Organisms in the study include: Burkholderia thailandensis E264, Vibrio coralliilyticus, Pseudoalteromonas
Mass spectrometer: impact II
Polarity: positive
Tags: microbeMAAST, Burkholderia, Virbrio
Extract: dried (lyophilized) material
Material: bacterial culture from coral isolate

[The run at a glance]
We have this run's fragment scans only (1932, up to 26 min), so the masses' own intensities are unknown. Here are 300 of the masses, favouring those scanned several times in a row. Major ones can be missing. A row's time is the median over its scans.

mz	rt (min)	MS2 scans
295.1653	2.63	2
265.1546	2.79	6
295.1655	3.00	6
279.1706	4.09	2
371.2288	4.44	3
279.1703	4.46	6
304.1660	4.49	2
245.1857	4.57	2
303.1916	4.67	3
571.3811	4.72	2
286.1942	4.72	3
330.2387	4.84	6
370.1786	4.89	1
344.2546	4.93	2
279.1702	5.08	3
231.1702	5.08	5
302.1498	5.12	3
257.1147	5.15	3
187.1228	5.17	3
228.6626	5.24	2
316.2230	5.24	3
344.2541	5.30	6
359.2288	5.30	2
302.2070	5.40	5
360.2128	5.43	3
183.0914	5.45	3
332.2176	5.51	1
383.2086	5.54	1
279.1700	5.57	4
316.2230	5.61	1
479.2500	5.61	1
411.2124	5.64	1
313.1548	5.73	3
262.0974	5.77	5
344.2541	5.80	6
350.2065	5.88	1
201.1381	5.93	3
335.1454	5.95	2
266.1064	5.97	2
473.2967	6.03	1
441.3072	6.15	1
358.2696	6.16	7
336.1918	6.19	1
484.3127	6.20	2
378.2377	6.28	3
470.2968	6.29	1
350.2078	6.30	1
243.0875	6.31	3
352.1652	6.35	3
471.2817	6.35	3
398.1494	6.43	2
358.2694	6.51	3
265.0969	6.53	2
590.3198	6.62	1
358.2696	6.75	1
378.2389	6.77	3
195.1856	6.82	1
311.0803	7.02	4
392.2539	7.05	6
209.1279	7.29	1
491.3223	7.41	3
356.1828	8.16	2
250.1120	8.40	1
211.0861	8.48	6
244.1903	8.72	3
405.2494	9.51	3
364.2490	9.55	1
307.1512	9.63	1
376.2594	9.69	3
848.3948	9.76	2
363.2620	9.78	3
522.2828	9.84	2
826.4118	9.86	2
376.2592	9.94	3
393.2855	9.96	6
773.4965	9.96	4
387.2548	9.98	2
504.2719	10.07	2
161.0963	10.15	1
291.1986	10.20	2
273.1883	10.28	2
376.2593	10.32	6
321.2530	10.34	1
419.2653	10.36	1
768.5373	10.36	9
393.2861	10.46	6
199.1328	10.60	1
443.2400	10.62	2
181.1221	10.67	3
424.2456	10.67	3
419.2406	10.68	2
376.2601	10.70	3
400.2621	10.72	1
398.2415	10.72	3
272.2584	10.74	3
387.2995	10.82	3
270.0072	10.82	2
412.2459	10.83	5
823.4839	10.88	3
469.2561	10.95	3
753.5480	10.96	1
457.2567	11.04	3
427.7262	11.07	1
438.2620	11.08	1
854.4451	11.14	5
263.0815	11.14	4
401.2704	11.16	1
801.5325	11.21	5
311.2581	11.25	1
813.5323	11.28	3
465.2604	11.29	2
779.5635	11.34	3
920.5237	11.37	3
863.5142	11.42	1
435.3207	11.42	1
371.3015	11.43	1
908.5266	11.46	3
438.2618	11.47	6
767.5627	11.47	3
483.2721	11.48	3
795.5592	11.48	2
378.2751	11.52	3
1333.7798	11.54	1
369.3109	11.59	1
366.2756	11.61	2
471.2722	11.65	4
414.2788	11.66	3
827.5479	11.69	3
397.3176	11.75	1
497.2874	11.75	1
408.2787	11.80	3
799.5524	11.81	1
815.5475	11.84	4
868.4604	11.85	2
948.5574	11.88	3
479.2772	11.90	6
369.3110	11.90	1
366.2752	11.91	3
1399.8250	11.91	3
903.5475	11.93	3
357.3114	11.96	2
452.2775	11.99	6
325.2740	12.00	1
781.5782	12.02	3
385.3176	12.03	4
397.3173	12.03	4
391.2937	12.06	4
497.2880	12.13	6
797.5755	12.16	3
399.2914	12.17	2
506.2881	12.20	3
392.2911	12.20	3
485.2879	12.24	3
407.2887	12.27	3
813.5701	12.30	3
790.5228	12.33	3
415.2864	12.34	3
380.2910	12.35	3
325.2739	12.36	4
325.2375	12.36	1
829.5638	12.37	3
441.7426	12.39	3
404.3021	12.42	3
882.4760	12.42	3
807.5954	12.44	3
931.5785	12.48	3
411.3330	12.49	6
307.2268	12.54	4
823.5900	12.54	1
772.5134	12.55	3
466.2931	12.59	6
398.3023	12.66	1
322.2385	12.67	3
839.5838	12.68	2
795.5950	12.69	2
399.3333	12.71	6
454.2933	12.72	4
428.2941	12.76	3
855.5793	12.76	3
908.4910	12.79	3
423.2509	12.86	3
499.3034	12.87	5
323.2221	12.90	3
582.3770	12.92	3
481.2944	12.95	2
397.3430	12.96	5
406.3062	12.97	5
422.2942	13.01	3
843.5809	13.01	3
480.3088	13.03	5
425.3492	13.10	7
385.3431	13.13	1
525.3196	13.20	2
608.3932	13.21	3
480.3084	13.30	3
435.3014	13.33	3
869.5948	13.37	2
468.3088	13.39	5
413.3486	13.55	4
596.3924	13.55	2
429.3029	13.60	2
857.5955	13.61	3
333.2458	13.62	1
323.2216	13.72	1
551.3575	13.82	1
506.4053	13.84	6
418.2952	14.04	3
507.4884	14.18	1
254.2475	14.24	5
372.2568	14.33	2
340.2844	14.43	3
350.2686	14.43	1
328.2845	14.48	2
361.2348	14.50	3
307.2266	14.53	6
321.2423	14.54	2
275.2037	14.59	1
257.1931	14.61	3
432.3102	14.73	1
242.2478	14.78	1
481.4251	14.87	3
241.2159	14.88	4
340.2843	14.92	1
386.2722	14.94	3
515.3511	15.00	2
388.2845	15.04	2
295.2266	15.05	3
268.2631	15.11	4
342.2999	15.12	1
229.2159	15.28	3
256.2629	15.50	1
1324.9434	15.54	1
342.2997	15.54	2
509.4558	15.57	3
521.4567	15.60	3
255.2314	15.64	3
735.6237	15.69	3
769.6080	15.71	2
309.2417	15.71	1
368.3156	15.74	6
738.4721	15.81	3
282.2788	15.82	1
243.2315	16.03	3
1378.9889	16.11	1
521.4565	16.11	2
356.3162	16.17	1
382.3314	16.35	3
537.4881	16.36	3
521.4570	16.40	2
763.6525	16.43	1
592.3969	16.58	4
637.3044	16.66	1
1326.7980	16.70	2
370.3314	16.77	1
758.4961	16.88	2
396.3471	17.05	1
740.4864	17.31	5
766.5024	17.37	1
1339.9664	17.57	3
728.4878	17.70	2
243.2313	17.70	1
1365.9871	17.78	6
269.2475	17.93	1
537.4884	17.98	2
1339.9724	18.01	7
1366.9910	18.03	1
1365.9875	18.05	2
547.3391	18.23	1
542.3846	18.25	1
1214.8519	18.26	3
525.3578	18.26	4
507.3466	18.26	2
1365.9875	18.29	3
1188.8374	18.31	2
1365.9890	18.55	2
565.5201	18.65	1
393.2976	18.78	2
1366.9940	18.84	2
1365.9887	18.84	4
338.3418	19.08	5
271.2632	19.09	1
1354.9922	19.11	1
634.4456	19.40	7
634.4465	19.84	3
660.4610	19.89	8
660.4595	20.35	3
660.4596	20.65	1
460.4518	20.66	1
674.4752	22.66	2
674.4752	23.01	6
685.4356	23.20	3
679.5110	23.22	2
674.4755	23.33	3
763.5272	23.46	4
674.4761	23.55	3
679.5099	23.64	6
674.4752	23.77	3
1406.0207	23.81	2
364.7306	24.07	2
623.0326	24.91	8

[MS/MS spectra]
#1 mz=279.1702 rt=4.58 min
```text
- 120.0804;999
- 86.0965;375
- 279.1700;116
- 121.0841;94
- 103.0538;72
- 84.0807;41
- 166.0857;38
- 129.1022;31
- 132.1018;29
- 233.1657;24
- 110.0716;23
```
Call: C15H22N2O3, seen as [M+H]+. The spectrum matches H-Leu-Phe-OH, CC(C)CC(N)C(=O)NC(Cc1ccccc1)C(=O)O (MSI level 2). Ambiguous: H-Phe-Leu-OH (CC(C)CC(NC(=O)C(N)Cc1ccccc1)C(=O)O) fits too.
Peak assignments:
  279.1700 C15H23N2O3+ (precursor)
  166.0857 C9H12NO2+ (C6H11NO lost)
  120.0804 C8H10N+ (C7H13NO3 lost)
  103.0538 C8H7+ (C7H16N2O3 lost)
  86.0965 C5H12N+ (C10H11NO3 lost)
  84.0807 C5H10N+ (C10H13NO3 lost)

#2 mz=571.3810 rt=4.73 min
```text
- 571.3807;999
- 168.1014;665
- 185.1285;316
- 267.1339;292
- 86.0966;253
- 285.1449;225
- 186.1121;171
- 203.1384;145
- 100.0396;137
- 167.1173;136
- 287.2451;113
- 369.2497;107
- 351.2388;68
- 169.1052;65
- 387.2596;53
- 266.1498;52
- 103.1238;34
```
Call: [M+H]+ of C27H50N6O7, probably NCCCCCNC(=O)CCC(=O)NCCCCCNC(=O)CCC(=O)NCCCCCNC(=O)CCC(=O)O. Confidence 0.73.
Ranked candidates for C27H50N6O7 [M+H]+:
  NCCCCCNC(=O)CCC(=O)NCCCCCNC(=O)CCC(=O)NCCCCCNC(=O)CCC(=O)O: 0.73
  not listed: 0.27
Peak assignments:
  571.3807 C27H51N6O7+ (precursor)
  387.2596 C18H35N4O5+ (C9H16N2O2 lost)
  369.2497 C18H33N4O4+
  287.2451 C14H31N4O2+
  266.1498 C13H20N3O3+
  203.1384 C9H19N2O3+
  186.1121 C9H16NO3+
  185.1285 C9H17N2O2+
  168.1014 C9H14NO2+
  167.1173 C9H15N2O+
  103.1238 C5H15N2+
  100.0396 C4H6NO2+
  86.0966 C5H12N+

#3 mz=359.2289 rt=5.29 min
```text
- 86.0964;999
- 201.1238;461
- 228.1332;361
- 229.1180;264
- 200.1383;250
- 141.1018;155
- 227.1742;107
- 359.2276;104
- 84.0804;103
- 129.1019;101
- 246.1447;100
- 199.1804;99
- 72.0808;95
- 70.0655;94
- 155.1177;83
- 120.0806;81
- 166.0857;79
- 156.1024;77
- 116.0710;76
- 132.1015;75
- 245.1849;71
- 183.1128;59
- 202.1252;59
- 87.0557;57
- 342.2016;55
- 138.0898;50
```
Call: Tentatively Asn-Leu-Ile, CCC(C)C(NC(=O)C(CC(C)C)NC(=O)C(N)CC(N)=O)C(=O)O or a related isomer (C16H30N4O5, [M+H]+). Confidence 0.52.
Peak assignments:
  359.2276 C16H31N4O5+ (precursor)
  342.2016 C16H28N3O5+ (NH3 lost)
  246.1447 C10H20N3O4+ (C6H11NO lost)
  245.1849 C12H25N2O3+ (C4H6N2O2 lost)
  229.1180 C10H17N2O4+ (C6H14N2O lost)
  228.1332 C10H18N3O3+ (C6H13NO2 lost)
  227.1742 C12H23N2O2+ (C4H8N2O3 lost)
  201.1238 C9H17N2O3+ (C7H14N2O2 lost)
  200.1383 C9H18N3O2+ (C7H13NO3 lost)
  199.1804 C11H23N2O+ (C5H8N2O4 lost)
  183.1128 C9H15N2O2+ (C7H16N2O3 lost)
  166.0857 C9H12NO2+ (C7H19N3O3 lost)
  156.1024 C8H14NO2+
  155.1177 C8H15N2O+
  141.1018 C7H13N2O+
  132.1015 C6H14NO2+
  129.1019 C6H13N2O+
  120.0806 C8H10N+
  116.0710 C5H10NO2+
  87.0557 C3H7N2O+
  86.0964 C5H12N+
  84.0804 C5H10N+
  72.0808 C4H10N+
  70.0655 C4H8N+

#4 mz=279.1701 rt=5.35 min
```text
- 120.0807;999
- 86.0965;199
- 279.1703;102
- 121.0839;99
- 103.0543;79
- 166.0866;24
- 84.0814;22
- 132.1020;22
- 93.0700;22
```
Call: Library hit: H-Phe-Leu-OH; C15H22N2O3; [M+H]+; NC(Cc1ccccc1)C(=O)NC(CC(C)C)C(=O)O. The spectrum does not separate it from Phenylalanylisoleucine (CCC(C)C(NC(=O)C(N)Cc1ccccc1)C(=O)O).
Peak assignments:
  279.1703 C15H23N2O3+ (precursor)
  132.1020 C6H14NO2+ (C9H9NO lost)
  120.0807 C8H10N+ (C7H13NO3 lost)
  103.0543 C8H7+ (C7H16N2O3 lost)
  86.0965 C5H12N+ (C10H11NO3 lost)
  84.0814 C5H10N+ (C10H13NO3 lost)

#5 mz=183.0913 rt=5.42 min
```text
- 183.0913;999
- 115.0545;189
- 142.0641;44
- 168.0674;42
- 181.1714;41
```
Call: [M+H]+ of C12H10N2: Harman, Cc1nccc2c1[nH]c1ccccc12. Confidence 0.91.
Ranked candidates for C12H10N2 [M+H]+:
  Harman, Cc1nccc2c1[nH]c1ccccc12: 0.91
  not listed: 0.09
Peak assignments:
  183.0913 C12H11N2+ (precursor)
  168.0674 C11H8N2+•
  142.0641 C10H8N+ (C2H3N lost)
  115.0545 C9H7+ (C3H4N2 lost)

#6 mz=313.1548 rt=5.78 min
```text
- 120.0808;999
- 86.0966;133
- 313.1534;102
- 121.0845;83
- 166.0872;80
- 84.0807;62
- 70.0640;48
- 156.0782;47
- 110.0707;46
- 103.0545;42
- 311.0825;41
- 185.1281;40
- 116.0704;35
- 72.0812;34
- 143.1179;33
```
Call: Phe-Phe, NC(Cc1ccccc1)C(=O)NC(Cc1ccccc1)C(=O)O or a close isomer (C18H20N2O3, [M+H]+). Confidence 0.92.
Peak assignments:
  313.1534 C18H21N2O3+ (precursor)
  120.0808 C8H10N+ (C10H11NO3 lost)
  103.0545 C8H7+
  86.0966 C5H12N+
  84.0807 C5H10N+

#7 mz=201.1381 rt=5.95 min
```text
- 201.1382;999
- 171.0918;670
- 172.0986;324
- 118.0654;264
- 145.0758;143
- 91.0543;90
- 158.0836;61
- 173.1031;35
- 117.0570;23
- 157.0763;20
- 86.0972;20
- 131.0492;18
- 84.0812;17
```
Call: [M+H]+ of C13H16N2; best candidate, uncertain: 2-butan-2-yl-5-phenyl-1H-imidazole, CCC(C)c1ncc(-c2ccccc2)[nH]1. Confidence 0.67.
Ranked candidates for C13H16N2 [M+H]+:
  2-butan-2-yl-5-phenyl-1H-imidazole, CCC(C)c1ncc(-c2ccccc2)[nH]1: 0.67
  2-(2-methylpropyl)-5-phenyl-1H-imidazole, CC(C)Cc1ncc(-c2ccccc2)[nH]1: 0.04
  not listed: 0.29
Peak assignments:
  201.1382 C13H17N2+ (precursor)
  172.0986 C11H12N2+•
  171.0918 C11H11N2+ (C2H6 lost)
  145.0758 C9H9N2+ (C4H8 lost)
  118.0654 C8H8N+ (C5H9N lost)
  91.0543 C7H7+ (C6H10N2 lost)

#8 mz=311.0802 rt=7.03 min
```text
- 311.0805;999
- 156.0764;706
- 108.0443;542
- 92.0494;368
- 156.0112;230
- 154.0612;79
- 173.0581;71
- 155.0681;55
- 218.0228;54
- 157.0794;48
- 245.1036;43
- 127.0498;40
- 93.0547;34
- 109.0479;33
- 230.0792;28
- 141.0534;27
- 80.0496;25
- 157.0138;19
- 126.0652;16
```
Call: Putatively Sulfadimethoxine (C12H14N4O4S, [M+H]+): S(=O)(=O)(Nc1cc(OC)nc(OC)n1)c1ccc(N)cc1 The isomer Sulfadoxine (COc1ncnc(NS(=O)(=O)c2ccc(N)cc2)c1OC) fits about as well.
Peak assignments:
  311.0805 C12H15N4O4S+ (precursor)
  245.1036 C12H13N4O2+ (H2O2S lost)
  218.0228 C6H8N3O4S+ (C6H7N lost)
  173.0581 C9H7N3O+•
  156.0764 C6H10N3O2+ (C6H5NO2S lost)
  156.0112 C6H6NO2S+ (C6H9N3O2 lost)
  154.0612 C6H8N3O2+ (C6H7NO2S lost)
  127.0498 C5H7N2O2+ (C7H8N2O2S lost)
  126.0652 C5H8N3O+ (C7H7NO3S lost)
  108.0443 C6H6NO+
  92.0494 C6H6N+

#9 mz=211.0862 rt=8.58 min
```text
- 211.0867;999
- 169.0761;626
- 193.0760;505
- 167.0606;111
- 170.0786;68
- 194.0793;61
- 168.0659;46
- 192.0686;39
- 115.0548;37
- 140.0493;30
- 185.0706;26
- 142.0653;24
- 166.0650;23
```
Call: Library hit: 1-acetyl beta carboline; C13H10N2O; [M+H]+; CC(=O)c1nccc2c1[nH]c1ccccc12.
Peak assignments:
  211.0867 C13H11N2O+ (precursor)
  193.0760 C13H9N2+ (H2O lost)
  185.0706 C11H9N2O+ (C2H2 lost)
  169.0761 C11H9N2+ (C2H2O lost)
  167.0606 C11H7N2+ (C2H4O lost)
  166.0650 C12H8N+ (CH3NO lost)

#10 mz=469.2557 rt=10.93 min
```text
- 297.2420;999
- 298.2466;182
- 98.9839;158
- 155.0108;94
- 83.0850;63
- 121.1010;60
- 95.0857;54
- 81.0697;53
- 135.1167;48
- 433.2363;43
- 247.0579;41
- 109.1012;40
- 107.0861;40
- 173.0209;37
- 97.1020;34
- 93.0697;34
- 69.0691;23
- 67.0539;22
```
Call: Tentatively the lipid LPG 15:1 (C21H41O9P, [M+H]+). Confidence 0.54.
Peak assignments:
  433.2363 C21H38O7P+ (2 H2O lost)
  297.2420 C18H33O3+ (C3H9O6P lost)
  247.0579 C6H16O8P+
  155.0108 C3H8O5P+
  135.1167 C10H15+
  121.1010 C9H13+
  109.1012 C8H13+
  98.9839 H4O4P+
  95.0857 C7H11+
  83.0850 C6H11+
  81.0697 C6H9+

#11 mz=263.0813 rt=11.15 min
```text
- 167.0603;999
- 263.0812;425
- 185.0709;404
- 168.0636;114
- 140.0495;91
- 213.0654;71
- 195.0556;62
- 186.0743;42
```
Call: [M+H]+ of C16H10N2O2; best candidate, uncertain: furan-2-yl(9H-pyrido[3,4-b]indol-1-yl)methanone, O=C(c1ccco1)c1nccc2c1[nH]c1ccccc12. Confidence 0.66.
Ranked candidates for C16H10N2O2 [M+H]+:
  furan-2-yl(9H-pyrido[3,4-b]indol-1-yl)methanone, O=C(c1ccco1)c1nccc2c1[nH]c1ccccc12: 0.66
  furan-2-yl(pyrrolo[1,2-a]quinoxalin-4-yl)methanone, O=C(c1ccco1)c1nc2ccccc2n2cccc12: 0.03
  not listed: 0.31
Peak assignments:
  263.0812 C16H11N2O2+ (precursor)
  213.0654 C12H9N2O2+ (C4H2 lost)
  195.0556 C12H7N2O+ (C4H4O lost)
  167.0603 C11H7N2+ (C5H4O2 lost)
  140.0495 C10H6N+ (C6H5NO2 lost)

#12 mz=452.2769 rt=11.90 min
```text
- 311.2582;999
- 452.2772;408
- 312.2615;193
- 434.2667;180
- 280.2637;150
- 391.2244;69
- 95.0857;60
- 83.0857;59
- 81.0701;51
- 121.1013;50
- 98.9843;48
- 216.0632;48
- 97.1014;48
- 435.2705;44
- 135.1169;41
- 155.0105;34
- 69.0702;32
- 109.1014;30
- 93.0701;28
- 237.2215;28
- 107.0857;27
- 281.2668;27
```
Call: LPE 16:1, C21H42NO7P, [M+H]+; lysophosphatidylethanolamine by its class-specific fragments.
Peak assignments:
  452.2772 C21H43NO7P+ (precursor)
  434.2667 C21H41NO6P+ (H2O lost)
  391.2244 C19H36O6P+ (C2H7NO lost)
  311.2582 C19H35O3+ (C2H8NO4P lost)
  280.2637 C18H34NO+ (C3H9O6P lost)
  216.0632 C5H15NO6P+
  135.1169 C10H15+
  121.1013 C9H13+
  98.9843 H4O4P+
  97.1014 C7H13+
  95.0857 C7H11+
  83.0857 C6H11+
  81.0701 C6H9+

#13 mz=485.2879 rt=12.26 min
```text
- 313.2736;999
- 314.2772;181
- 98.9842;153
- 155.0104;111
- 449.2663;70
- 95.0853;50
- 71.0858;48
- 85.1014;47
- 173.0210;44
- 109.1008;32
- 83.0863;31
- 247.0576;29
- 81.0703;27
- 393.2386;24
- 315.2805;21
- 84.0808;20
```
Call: Tentative: LPG 16:0 (C22H45O9P, [M+H]+).
Peak assignments:
  449.2663 C22H42O7P+ (2 H2O lost)
  313.2736 C19H37O3+ (C3H9O6P lost)
  247.0576 C6H16O8P+
  173.0210 C3H10O6P+
  155.0104 C3H8O5P+
  109.1008 C8H13+

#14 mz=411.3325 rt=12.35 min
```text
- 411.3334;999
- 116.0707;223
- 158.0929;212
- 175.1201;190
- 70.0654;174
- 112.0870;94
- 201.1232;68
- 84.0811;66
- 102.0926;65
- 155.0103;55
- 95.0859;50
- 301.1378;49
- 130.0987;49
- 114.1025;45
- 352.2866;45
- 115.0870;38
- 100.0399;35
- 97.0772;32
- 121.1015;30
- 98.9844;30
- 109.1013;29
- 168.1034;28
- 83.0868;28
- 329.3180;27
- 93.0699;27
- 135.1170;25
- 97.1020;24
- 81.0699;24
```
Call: Tentatively the lipid FA 16:1 amide of arginine (C22H42N4O3, [M+H]+). Confidence 0.58.
Peak assignments:
  411.3334 C22H43N4O3+ (precursor)
  201.1232 C9H17N2O3+
  158.0929 C6H12N3O2+
  135.1170 C10H15+
  121.1015 C9H13+
  116.0707 C5H10NO2+
  115.0870 C5H11N2O+
  114.1025 C5H12N3+
  112.0870 C5H10N3+
  109.1013 C8H13+
  100.0399 C4H6NO2+
  97.1020 C7H13+
  95.0859 C7H11+
  93.0699 C7H9+
  84.0811 C5H10N+
  81.0699 C6H9+
  70.0654 C4H8N+

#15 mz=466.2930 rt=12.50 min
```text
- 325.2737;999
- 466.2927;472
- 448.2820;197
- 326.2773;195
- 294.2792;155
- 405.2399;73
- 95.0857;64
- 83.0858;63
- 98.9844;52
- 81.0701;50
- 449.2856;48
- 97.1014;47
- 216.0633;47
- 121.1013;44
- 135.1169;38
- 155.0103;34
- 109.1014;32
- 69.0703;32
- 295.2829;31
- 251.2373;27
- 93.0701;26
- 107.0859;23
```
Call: Lipid: LPE 17:1 (C22H44NO7P, [M+H]+). Double-bond position and branching are not determined.
Peak assignments:
  466.2927 C22H45NO7P+ (precursor)
  448.2820 C22H43NO6P+ (H2O lost)
  405.2399 C20H38O6P+ (C2H7NO lost)
  325.2737 C20H37O3+ (C2H8NO4P lost)
  294.2792 C19H36NO+ (C3H9O6P lost)
  216.0633 C5H15NO6P+
  121.1013 C9H13+
  98.9844 H4O4P+
  97.1014 C7H13+
  95.0857 C7H11+
  83.0858 C6H11+
  81.0701 C6H9+

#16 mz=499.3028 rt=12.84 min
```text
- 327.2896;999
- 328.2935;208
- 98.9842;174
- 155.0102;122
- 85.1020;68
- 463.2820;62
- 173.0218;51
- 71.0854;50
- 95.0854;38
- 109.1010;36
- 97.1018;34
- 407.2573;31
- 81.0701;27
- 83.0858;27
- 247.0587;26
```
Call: Tentatively the lipid LPG 17:0 (C23H47O9P, [M+H]+). Confidence 0.96.
Peak assignments:
  463.2820 C23H44O7P+ (2 H2O lost)
  327.2896 C20H39O3+ (C3H9O6P lost)
  173.0218 C3H10O6P+
  155.0102 C3H8O5P+
  98.9842 H4O4P+
  85.1020 C6H13+
  71.0854 C5H11+

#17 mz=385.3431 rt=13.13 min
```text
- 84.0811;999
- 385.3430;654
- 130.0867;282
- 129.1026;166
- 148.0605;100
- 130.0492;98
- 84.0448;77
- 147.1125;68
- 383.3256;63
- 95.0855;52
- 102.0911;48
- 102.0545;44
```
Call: Likely Lys-C16:0, CCCCCCCCCCCCCCCC(=O)NC(CCCCN)C(=O)O or a close isomer (C22H44N2O3, [M+H]+). Confidence 0.74.
Peak assignments:
  385.3430 C22H45N2O3+ (precursor)
  147.1125 C6H15N2O2+
  130.0867 C6H12NO2+
  130.0492 C5H8NO3+
  129.1026 C6H13N2O+
  102.0911 C5H12NO+
  102.0545 C4H8NO2+
  95.0855 C7H11+
  84.0811 C5H10N+
  84.0448 C4H6NO+

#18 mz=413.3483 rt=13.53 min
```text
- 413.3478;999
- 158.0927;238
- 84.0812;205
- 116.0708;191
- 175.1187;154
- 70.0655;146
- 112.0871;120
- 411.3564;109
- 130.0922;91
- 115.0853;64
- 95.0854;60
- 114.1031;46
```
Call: [M+H]+ of C22H44N4O3. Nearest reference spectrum C16:0 N-Acyl Arginine, CCCCCCCCCCCCCCCC(=O)NC(CCCN=C(N)N)C(=O)O; the fit is partial, so an isomer is as likely. Chain, branch and double-bond positions are not determined.
Peak assignments:
  413.3478 C22H45N4O3+ (precursor)
  175.1187 C6H15N4O2+
  158.0927 C6H12N3O2+
  116.0708 C5H10NO2+
  114.1031 C5H12N3+
  112.0871 C5H10N3+
  95.0854 C7H11+
  70.0655 C4H8N+

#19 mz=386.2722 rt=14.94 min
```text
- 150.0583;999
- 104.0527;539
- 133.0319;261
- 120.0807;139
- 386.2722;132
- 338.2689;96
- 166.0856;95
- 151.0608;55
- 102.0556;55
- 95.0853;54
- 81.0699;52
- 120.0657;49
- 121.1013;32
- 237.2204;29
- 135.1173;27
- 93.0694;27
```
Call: Likely the lipid FA 16:1 amide of methionine (C21H39NO3S, [M+H]+). Confidence 0.80.
Peak assignments:
  386.2722 C21H40NO3S+ (precursor)
  338.2689 C20H36NO3+ (CH4S lost)
  166.0856 C9H12NO2+
  150.0583 C5H12NO2S+
  133.0319 C5H9O2S+
  120.0807 C8H10N+
  120.0657 C4H10NO3+
  104.0527 C4H10NS+
  102.0556 C4H8NO2+
  95.0853 C7H11+
  81.0699 C6H9+

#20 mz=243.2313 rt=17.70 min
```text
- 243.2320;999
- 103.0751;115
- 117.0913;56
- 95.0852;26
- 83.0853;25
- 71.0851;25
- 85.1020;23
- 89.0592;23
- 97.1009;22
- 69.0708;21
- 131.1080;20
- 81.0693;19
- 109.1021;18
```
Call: Likely Methyl tetradecanoate, CCCCCCCCCCCCCC(=O)OC or a close isomer (C15H30O2, [M+H]+). Confidence 0.72.
Peak assignments:
  243.2320 C15H31O2+ (precursor)
  117.0913 C6H13O2+ (C9H18 lost)
  109.1021 C8H13+
  103.0751 C5H11O2+ (C10H20 lost)
  97.1009 C7H13+ (C8H18O2 lost)
  95.0852 C7H11+
  85.1020 C6H13+ (C9H18O2 lost)
  83.0853 C6H11+ (C9H20O2 lost)
  81.0693 C6H9+
  71.0851 C5H11+ (C10H20O2 lost)
  69.0708 C5H9+ (C10H22O2 lost)

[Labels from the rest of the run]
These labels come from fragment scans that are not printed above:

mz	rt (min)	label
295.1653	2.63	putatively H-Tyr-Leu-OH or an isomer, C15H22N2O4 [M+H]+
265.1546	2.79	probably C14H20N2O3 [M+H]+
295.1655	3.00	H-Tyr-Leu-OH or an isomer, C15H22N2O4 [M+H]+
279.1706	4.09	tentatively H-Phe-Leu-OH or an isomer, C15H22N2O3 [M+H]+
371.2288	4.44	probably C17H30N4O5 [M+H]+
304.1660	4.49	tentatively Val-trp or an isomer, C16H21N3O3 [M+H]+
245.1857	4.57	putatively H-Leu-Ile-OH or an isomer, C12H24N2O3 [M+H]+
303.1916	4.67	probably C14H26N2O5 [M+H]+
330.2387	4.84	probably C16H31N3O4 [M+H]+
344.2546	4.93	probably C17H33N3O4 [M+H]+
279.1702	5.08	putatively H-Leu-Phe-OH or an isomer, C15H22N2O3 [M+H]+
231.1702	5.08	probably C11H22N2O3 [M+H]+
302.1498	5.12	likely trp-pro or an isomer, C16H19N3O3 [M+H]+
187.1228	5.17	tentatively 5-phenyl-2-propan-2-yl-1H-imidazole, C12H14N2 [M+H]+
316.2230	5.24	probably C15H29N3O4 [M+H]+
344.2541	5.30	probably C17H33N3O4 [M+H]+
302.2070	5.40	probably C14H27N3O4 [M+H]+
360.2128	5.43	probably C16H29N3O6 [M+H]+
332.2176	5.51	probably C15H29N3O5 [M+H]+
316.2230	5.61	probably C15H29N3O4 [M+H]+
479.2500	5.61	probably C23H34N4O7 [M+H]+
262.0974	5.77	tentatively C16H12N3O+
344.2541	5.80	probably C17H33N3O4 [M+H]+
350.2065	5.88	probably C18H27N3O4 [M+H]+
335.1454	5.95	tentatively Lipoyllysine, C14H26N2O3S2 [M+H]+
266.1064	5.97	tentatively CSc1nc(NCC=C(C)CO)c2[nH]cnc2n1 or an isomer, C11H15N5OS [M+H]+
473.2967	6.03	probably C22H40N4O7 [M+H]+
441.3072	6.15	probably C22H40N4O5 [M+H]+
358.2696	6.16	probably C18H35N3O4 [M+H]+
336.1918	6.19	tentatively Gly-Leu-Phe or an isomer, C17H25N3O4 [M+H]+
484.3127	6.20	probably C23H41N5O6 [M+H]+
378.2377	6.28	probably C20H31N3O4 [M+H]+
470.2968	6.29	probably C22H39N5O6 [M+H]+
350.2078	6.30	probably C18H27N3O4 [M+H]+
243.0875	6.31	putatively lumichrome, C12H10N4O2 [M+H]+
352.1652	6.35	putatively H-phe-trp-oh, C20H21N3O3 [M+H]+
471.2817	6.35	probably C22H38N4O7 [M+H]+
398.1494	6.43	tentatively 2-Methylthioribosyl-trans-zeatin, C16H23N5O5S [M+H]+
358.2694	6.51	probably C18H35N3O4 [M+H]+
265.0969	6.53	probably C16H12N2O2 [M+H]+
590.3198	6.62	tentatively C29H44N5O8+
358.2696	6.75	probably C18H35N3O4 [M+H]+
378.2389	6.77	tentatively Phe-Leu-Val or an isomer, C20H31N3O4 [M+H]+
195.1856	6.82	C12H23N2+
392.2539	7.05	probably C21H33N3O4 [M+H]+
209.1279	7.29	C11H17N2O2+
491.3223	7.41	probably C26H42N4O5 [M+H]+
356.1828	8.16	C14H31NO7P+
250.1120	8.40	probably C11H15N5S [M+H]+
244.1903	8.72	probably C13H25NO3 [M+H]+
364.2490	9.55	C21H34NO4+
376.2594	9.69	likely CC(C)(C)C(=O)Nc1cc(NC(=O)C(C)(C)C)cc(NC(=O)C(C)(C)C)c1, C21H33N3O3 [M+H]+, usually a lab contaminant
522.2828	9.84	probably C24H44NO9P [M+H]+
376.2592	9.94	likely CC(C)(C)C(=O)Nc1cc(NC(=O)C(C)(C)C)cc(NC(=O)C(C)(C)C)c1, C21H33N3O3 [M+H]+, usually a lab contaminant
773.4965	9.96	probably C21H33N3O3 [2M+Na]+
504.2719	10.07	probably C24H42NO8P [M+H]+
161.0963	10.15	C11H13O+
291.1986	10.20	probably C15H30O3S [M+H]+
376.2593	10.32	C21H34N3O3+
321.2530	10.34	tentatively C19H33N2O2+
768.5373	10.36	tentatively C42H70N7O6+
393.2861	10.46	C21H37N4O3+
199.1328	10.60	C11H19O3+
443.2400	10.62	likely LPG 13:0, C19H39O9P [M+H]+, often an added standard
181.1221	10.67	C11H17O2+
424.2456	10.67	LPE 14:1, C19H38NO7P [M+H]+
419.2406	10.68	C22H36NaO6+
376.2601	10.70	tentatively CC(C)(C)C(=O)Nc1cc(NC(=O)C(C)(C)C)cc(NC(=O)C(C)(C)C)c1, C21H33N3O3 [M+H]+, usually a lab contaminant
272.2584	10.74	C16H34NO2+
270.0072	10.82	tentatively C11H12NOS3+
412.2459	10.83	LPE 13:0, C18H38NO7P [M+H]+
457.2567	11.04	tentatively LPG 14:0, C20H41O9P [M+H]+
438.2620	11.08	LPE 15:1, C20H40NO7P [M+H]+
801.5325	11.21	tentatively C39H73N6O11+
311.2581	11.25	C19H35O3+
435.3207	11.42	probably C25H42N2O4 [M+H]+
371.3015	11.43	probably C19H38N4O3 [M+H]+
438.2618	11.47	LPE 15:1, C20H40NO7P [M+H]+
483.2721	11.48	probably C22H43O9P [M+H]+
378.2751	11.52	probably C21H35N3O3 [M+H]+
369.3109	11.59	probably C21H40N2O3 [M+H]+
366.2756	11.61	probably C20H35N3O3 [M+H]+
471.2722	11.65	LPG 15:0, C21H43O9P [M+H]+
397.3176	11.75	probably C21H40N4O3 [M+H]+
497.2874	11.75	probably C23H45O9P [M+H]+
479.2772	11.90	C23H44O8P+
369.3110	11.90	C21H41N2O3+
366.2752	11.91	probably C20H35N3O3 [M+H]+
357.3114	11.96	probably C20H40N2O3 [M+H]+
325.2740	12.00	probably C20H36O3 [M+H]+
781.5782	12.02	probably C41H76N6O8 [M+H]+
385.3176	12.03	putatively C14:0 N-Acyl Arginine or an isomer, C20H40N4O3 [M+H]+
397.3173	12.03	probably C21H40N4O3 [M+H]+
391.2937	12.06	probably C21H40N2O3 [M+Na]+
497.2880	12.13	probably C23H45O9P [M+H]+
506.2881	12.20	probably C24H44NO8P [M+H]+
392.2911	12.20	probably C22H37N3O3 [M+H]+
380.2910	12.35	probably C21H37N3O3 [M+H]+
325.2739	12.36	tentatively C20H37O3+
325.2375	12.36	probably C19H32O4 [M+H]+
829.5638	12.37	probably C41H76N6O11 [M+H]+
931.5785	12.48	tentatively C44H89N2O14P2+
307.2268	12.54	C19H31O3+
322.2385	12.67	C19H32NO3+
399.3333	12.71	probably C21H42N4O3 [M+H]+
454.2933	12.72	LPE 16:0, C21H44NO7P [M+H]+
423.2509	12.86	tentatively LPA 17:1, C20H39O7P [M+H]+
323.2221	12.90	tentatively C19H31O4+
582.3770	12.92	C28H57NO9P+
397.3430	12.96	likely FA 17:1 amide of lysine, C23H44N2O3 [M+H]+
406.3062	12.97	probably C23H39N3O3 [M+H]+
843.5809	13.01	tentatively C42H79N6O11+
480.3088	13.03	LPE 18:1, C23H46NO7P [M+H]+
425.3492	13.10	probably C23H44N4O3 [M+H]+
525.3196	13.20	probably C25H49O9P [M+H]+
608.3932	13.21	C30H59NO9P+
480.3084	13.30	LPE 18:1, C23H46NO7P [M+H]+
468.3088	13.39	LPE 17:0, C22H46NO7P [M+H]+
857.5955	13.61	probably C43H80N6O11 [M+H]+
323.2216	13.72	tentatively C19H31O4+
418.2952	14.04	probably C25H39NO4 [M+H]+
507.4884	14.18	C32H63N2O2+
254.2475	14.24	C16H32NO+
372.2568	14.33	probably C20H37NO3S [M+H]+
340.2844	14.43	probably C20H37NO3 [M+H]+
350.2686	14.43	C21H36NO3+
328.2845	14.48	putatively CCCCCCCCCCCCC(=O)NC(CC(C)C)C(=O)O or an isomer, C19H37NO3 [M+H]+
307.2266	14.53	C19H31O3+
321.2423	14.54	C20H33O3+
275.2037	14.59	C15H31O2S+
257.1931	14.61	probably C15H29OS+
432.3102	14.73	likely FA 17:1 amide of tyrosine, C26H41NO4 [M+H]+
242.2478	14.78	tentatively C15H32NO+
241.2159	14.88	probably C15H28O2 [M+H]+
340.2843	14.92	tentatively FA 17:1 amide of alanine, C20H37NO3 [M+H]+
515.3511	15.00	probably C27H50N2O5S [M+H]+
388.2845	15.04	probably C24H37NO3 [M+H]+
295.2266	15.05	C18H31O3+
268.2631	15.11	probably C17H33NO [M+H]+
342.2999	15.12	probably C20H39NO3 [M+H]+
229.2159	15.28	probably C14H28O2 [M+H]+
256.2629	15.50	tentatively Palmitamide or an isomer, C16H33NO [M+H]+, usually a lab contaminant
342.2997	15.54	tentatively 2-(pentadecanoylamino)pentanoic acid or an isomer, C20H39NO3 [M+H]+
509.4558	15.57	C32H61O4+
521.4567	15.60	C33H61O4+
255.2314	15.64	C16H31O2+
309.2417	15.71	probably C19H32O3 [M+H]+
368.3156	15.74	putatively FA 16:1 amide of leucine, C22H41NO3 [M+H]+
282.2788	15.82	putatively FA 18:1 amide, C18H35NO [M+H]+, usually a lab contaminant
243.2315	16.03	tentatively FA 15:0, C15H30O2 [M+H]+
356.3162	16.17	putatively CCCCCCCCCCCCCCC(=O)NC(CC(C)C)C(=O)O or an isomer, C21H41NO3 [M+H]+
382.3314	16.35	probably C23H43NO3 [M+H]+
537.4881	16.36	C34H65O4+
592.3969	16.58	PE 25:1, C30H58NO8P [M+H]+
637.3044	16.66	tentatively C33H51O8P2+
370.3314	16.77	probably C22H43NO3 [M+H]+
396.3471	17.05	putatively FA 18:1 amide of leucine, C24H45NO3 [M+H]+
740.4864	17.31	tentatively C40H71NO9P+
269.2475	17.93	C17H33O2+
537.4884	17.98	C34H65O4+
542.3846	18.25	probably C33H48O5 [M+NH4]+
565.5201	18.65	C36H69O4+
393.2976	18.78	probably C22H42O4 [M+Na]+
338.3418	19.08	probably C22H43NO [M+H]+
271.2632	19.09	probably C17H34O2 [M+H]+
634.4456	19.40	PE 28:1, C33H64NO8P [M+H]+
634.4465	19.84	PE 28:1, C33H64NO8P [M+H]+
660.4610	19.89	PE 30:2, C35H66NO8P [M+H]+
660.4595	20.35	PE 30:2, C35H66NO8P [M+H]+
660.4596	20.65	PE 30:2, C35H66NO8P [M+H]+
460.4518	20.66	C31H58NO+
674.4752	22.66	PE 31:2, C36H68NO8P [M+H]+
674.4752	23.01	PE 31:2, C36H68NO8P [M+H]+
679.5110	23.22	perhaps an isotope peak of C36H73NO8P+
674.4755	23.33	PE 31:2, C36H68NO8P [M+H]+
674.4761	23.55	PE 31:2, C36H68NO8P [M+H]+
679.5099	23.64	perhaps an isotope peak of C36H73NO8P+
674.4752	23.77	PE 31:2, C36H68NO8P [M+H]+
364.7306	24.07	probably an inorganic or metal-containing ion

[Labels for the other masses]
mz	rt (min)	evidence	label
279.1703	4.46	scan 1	putatively H-Leu-Phe-OH or an isomer, C15H22N2O3 [M+H]+
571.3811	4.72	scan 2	likely NCCCCCNC(=O)CCC(=O)NCCCCCNC(=O)CCC(=O)NCCCCCNC(=O)CCC(=O)O, C27H50N6O7 [M+H]+, usually a lab contaminant
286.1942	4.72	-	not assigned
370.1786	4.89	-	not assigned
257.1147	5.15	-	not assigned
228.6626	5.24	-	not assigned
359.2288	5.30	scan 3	tentatively Asn-Leu-Ile or an isomer, C16H30N4O5 [M+H]+
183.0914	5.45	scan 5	Harman, C12H10N2 [M+H]+
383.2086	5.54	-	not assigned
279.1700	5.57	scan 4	putatively H-Phe-Leu-OH or an isomer, C15H22N2O3 [M+H]+
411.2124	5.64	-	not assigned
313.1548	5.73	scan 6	Phe-Phe or an isomer, C18H20N2O3 [M+H]+
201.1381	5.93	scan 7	tentatively 2-butan-2-yl-5-phenyl-1H-imidazole, C13H16N2 [M+H]+
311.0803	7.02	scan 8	putatively Sulfadimethoxine or an isomer, C12H14N4O4S [M+H]+, often an added standard
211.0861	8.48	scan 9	putatively 1-acetyl beta carboline, C13H10N2O [M+H]+
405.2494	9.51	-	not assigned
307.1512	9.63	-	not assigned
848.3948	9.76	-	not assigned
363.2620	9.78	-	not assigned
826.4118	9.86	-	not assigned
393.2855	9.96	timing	probably [M+NH4]+ of the molecule that gives 376.2592 (C21H33N3O3), usually a lab contaminant
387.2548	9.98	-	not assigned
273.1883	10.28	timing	probably [M+H-H2O]+ of the molecule that gives 291.1986 (C15H30O3S)
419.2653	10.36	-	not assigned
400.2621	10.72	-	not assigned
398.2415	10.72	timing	probably [M+Na]+ of the molecule that gives 376.2601 (C21H33N3O3), usually a lab contaminant
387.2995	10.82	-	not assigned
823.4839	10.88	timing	probably [2M+H]+ of the molecule that gives 412.2459 (LPE 13:0)
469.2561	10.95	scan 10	tentatively LPG 15:1, C21H41O9P [M+H]+
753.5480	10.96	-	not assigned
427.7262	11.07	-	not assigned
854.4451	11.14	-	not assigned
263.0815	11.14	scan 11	tentatively furan-2-yl(9H-pyrido[3,4-b]indol-1-yl)methanone, C16H10N2O2 [M+H]+
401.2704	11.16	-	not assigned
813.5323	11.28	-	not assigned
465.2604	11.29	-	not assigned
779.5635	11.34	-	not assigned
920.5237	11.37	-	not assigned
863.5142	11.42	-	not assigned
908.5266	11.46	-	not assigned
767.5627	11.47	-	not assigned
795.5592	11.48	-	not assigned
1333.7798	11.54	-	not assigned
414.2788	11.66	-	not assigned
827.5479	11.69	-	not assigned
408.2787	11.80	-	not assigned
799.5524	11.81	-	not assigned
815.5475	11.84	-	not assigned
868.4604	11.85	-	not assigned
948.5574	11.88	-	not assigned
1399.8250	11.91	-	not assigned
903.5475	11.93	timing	probably [2M+H]+ of the molecule that gives 452.2775 (LPE 16:1)
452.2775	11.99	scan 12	LPE 16:1, C21H42NO7P [M+H]+
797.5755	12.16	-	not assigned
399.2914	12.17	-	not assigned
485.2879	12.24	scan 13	tentatively LPG 16:0 or an isomer, C22H45O9P [M+H]+
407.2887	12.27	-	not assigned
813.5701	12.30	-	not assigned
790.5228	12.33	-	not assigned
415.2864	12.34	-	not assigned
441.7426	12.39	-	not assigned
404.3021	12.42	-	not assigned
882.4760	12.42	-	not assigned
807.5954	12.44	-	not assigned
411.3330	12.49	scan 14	tentatively FA 16:1 amide of arginine, C22H42N4O3 [M+H]+
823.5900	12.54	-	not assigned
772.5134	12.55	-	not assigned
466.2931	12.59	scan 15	LPE 17:1, C22H44NO7P [M+H]+
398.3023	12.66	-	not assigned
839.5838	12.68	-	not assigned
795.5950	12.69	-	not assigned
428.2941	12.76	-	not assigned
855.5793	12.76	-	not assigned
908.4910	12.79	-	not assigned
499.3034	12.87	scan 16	tentatively LPG 17:0, C23H47O9P [M+H]+
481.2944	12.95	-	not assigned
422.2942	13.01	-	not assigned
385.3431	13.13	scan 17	likely Lys-C16:0 or an isomer, C22H44N2O3 [M+H]+
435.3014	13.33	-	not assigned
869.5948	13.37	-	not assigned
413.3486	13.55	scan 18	tentatively C16:0 N-Acyl Arginine or an isomer, C22H44N4O3 [M+H]+
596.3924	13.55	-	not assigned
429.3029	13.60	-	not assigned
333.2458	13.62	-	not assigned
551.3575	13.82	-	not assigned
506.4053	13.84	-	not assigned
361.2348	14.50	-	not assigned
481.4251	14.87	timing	probably [2M+H]+ of the molecule that gives 241.2159 (C15H28O2)
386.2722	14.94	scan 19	likely FA 16:1 amide of methionine, C21H39NO3S [M+H]+
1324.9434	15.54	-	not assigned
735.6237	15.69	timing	probably [2M+H]+ of the molecule that gives 368.3156 (putatively FA 16:1 amide of leucine)
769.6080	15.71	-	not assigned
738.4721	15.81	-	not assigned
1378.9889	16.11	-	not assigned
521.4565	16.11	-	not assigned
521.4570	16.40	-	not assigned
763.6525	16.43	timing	probably [2M+H]+ of the molecule that gives 382.3314 (C23H43NO3)
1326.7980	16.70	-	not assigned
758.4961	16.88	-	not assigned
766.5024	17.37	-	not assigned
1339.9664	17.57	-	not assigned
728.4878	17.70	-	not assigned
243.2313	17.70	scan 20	likely Methyl tetradecanoate or an isomer, C15H30O2 [M+H]+
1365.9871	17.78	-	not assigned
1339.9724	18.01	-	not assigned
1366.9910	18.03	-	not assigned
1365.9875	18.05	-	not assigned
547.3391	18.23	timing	probably [M+Na]+ of the molecule that gives 542.3846 (C33H48O5)
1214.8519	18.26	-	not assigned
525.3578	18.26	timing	probably [M+H]+ of the molecule that gives 542.3846 (C33H48O5)
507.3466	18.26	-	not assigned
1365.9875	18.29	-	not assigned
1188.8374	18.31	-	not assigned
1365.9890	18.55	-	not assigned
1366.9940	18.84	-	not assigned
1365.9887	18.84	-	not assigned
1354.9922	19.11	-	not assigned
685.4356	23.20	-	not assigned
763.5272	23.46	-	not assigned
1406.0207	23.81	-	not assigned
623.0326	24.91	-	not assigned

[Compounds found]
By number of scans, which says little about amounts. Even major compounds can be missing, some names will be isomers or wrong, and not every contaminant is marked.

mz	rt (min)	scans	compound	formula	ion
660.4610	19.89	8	PE 30:2	C35H66NO8P	[M+H]+
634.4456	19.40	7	PE 28:1	C33H64NO8P	[M+H]+
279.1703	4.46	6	putatively H-Leu-Phe-OH or an isomer	C15H22N2O3	[M+H]+
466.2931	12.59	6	LPE 17:1	C22H44NO7P	[M+H]+
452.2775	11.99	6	LPE 16:1	C21H42NO7P	[M+H]+
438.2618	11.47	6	LPE 15:1	C20H40NO7P	[M+H]+
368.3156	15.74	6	putatively FA 16:1 amide of leucine	C22H41NO3	[M+H]+
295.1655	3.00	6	H-Tyr-Leu-OH or an isomer	C15H22N2O4	[M+H]+
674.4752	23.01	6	PE 31:2	C36H68NO8P	[M+H]+
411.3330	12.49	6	tentatively FA 16:1 amide of arginine	C22H42N4O3	[M+H]+
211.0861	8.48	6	putatively 1-acetyl beta carboline	C13H10N2O	[M+H]+
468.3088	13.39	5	LPE 17:0	C22H46NO7P	[M+H]+
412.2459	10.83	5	LPE 13:0	C18H38NO7P	[M+H]+
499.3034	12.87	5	tentatively LPG 17:0	C23H47O9P	[M+H]+
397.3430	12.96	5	likely FA 17:1 amide of lysine	C23H44N2O3	[M+H]+
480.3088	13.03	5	LPE 18:1	C23H46NO7P	[M+H]+
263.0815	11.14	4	tentatively furan-2-yl(9H-pyrido[3,4-b]indol-1-yl)methanone	C16H10N2O2	[M+H]+
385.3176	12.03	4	putatively C14:0 N-Acyl Arginine or an isomer	C20H40N4O3	[M+H]+
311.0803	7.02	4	putatively Sulfadimethoxine or an isomer, often an added standard	C12H14N4O4S	[M+H]+
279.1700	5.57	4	putatively H-Phe-Leu-OH or an isomer	C15H22N2O3	[M+H]+
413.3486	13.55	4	tentatively C16:0 N-Acyl Arginine or an isomer	C22H44N4O3	[M+H]+
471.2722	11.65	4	LPG 15:0	C21H43O9P	[M+H]+
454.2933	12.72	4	LPE 16:0	C21H44NO7P	[M+H]+
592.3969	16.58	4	PE 25:1	C30H58NO8P	[M+H]+
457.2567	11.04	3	tentatively LPG 14:0	C20H41O9P	[M+H]+
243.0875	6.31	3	putatively lumichrome	C12H10N4O2	[M+H]+
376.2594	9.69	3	likely CC(C)(C)C(=O)Nc1cc(NC(=O)C(C)(C)C)cc(NC(=O)C(C)(C)C)c1, usually a lab contaminant	C21H33N3O3	[M+H]+
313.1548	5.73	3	Phe-Phe or an isomer	C18H20N2O3	[M+H]+
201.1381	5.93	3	tentatively 2-butan-2-yl-5-phenyl-1H-imidazole	C13H16N2	[M+H]+
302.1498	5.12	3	likely trp-pro or an isomer	C16H19N3O3	[M+H]+
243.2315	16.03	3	tentatively FA 15:0	C15H30O2	[M+H]+
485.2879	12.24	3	tentatively LPG 16:0 or an isomer	C22H45O9P	[M+H]+
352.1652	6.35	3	putatively H-phe-trp-oh	C20H21N3O3	[M+H]+
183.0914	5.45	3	Harman	C12H10N2	[M+H]+
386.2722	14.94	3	likely FA 16:1 amide of methionine	C21H39NO3S	[M+H]+
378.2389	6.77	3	tentatively Phe-Leu-Val or an isomer	C20H31N3O4	[M+H]+
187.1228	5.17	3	tentatively 5-phenyl-2-propan-2-yl-1H-imidazole	C12H14N2	[M+H]+
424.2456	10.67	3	LPE 14:1	C19H38NO7P	[M+H]+
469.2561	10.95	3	tentatively LPG 15:1	C21H41O9P	[M+H]+
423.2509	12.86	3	tentatively LPA 17:1	C20H39O7P	[M+H]+
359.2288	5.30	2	tentatively Asn-Leu-Ile or an isomer	C16H30N4O5	[M+H]+
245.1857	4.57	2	putatively H-Leu-Ile-OH or an isomer	C12H24N2O3	[M+H]+
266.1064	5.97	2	tentatively CSc1nc(NCC=C(C)CO)c2[nH]cnc2n1 or an isomer	C11H15N5OS	[M+H]+
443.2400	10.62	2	likely LPG 13:0, often an added standard	C19H39O9P	[M+H]+
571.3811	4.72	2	likely NCCCCCNC(=O)CCC(=O)NCCCCCNC(=O)CCC(=O)NCCCCCNC(=O)CCC(=O)O, usually a lab contaminant	C27H50N6O7	[M+H]+
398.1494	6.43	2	tentatively 2-Methylthioribosyl-trans-zeatin	C16H23N5O5S	[M+H]+
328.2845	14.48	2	putatively CCCCCCCCCCCCC(=O)NC(CC(C)C)C(=O)O or an isomer	C19H37NO3	[M+H]+
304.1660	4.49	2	tentatively Val-trp or an isomer	C16H21N3O3	[M+H]+
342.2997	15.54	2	tentatively 2-(pentadecanoylamino)pentanoic acid or an isomer	C20H39NO3	[M+H]+
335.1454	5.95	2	tentatively Lipoyllysine	C14H26N2O3S2	[M+H]+
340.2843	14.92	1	tentatively FA 17:1 amide of alanine	C20H37NO3	[M+H]+
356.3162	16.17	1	putatively CCCCCCCCCCCCCCC(=O)NC(CC(C)C)C(=O)O or an isomer	C21H41NO3	[M+H]+
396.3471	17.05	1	putatively FA 18:1 amide of leucine	C24H45NO3	[M+H]+
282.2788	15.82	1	putatively FA 18:1 amide, usually a lab contaminant	C18H35NO	[M+H]+
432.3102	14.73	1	likely FA 17:1 amide of tyrosine	C26H41NO4	[M+H]+
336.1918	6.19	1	tentatively Gly-Leu-Phe or an isomer	C17H25N3O4	[M+H]+
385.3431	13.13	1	likely Lys-C16:0 or an isomer	C22H44N2O3	[M+H]+
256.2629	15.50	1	tentatively Palmitamide or an isomer, usually a lab contaminant	C16H33NO	[M+H]+
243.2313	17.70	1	likely Methyl tetradecanoate or an isomer	C15H30O2	[M+H]+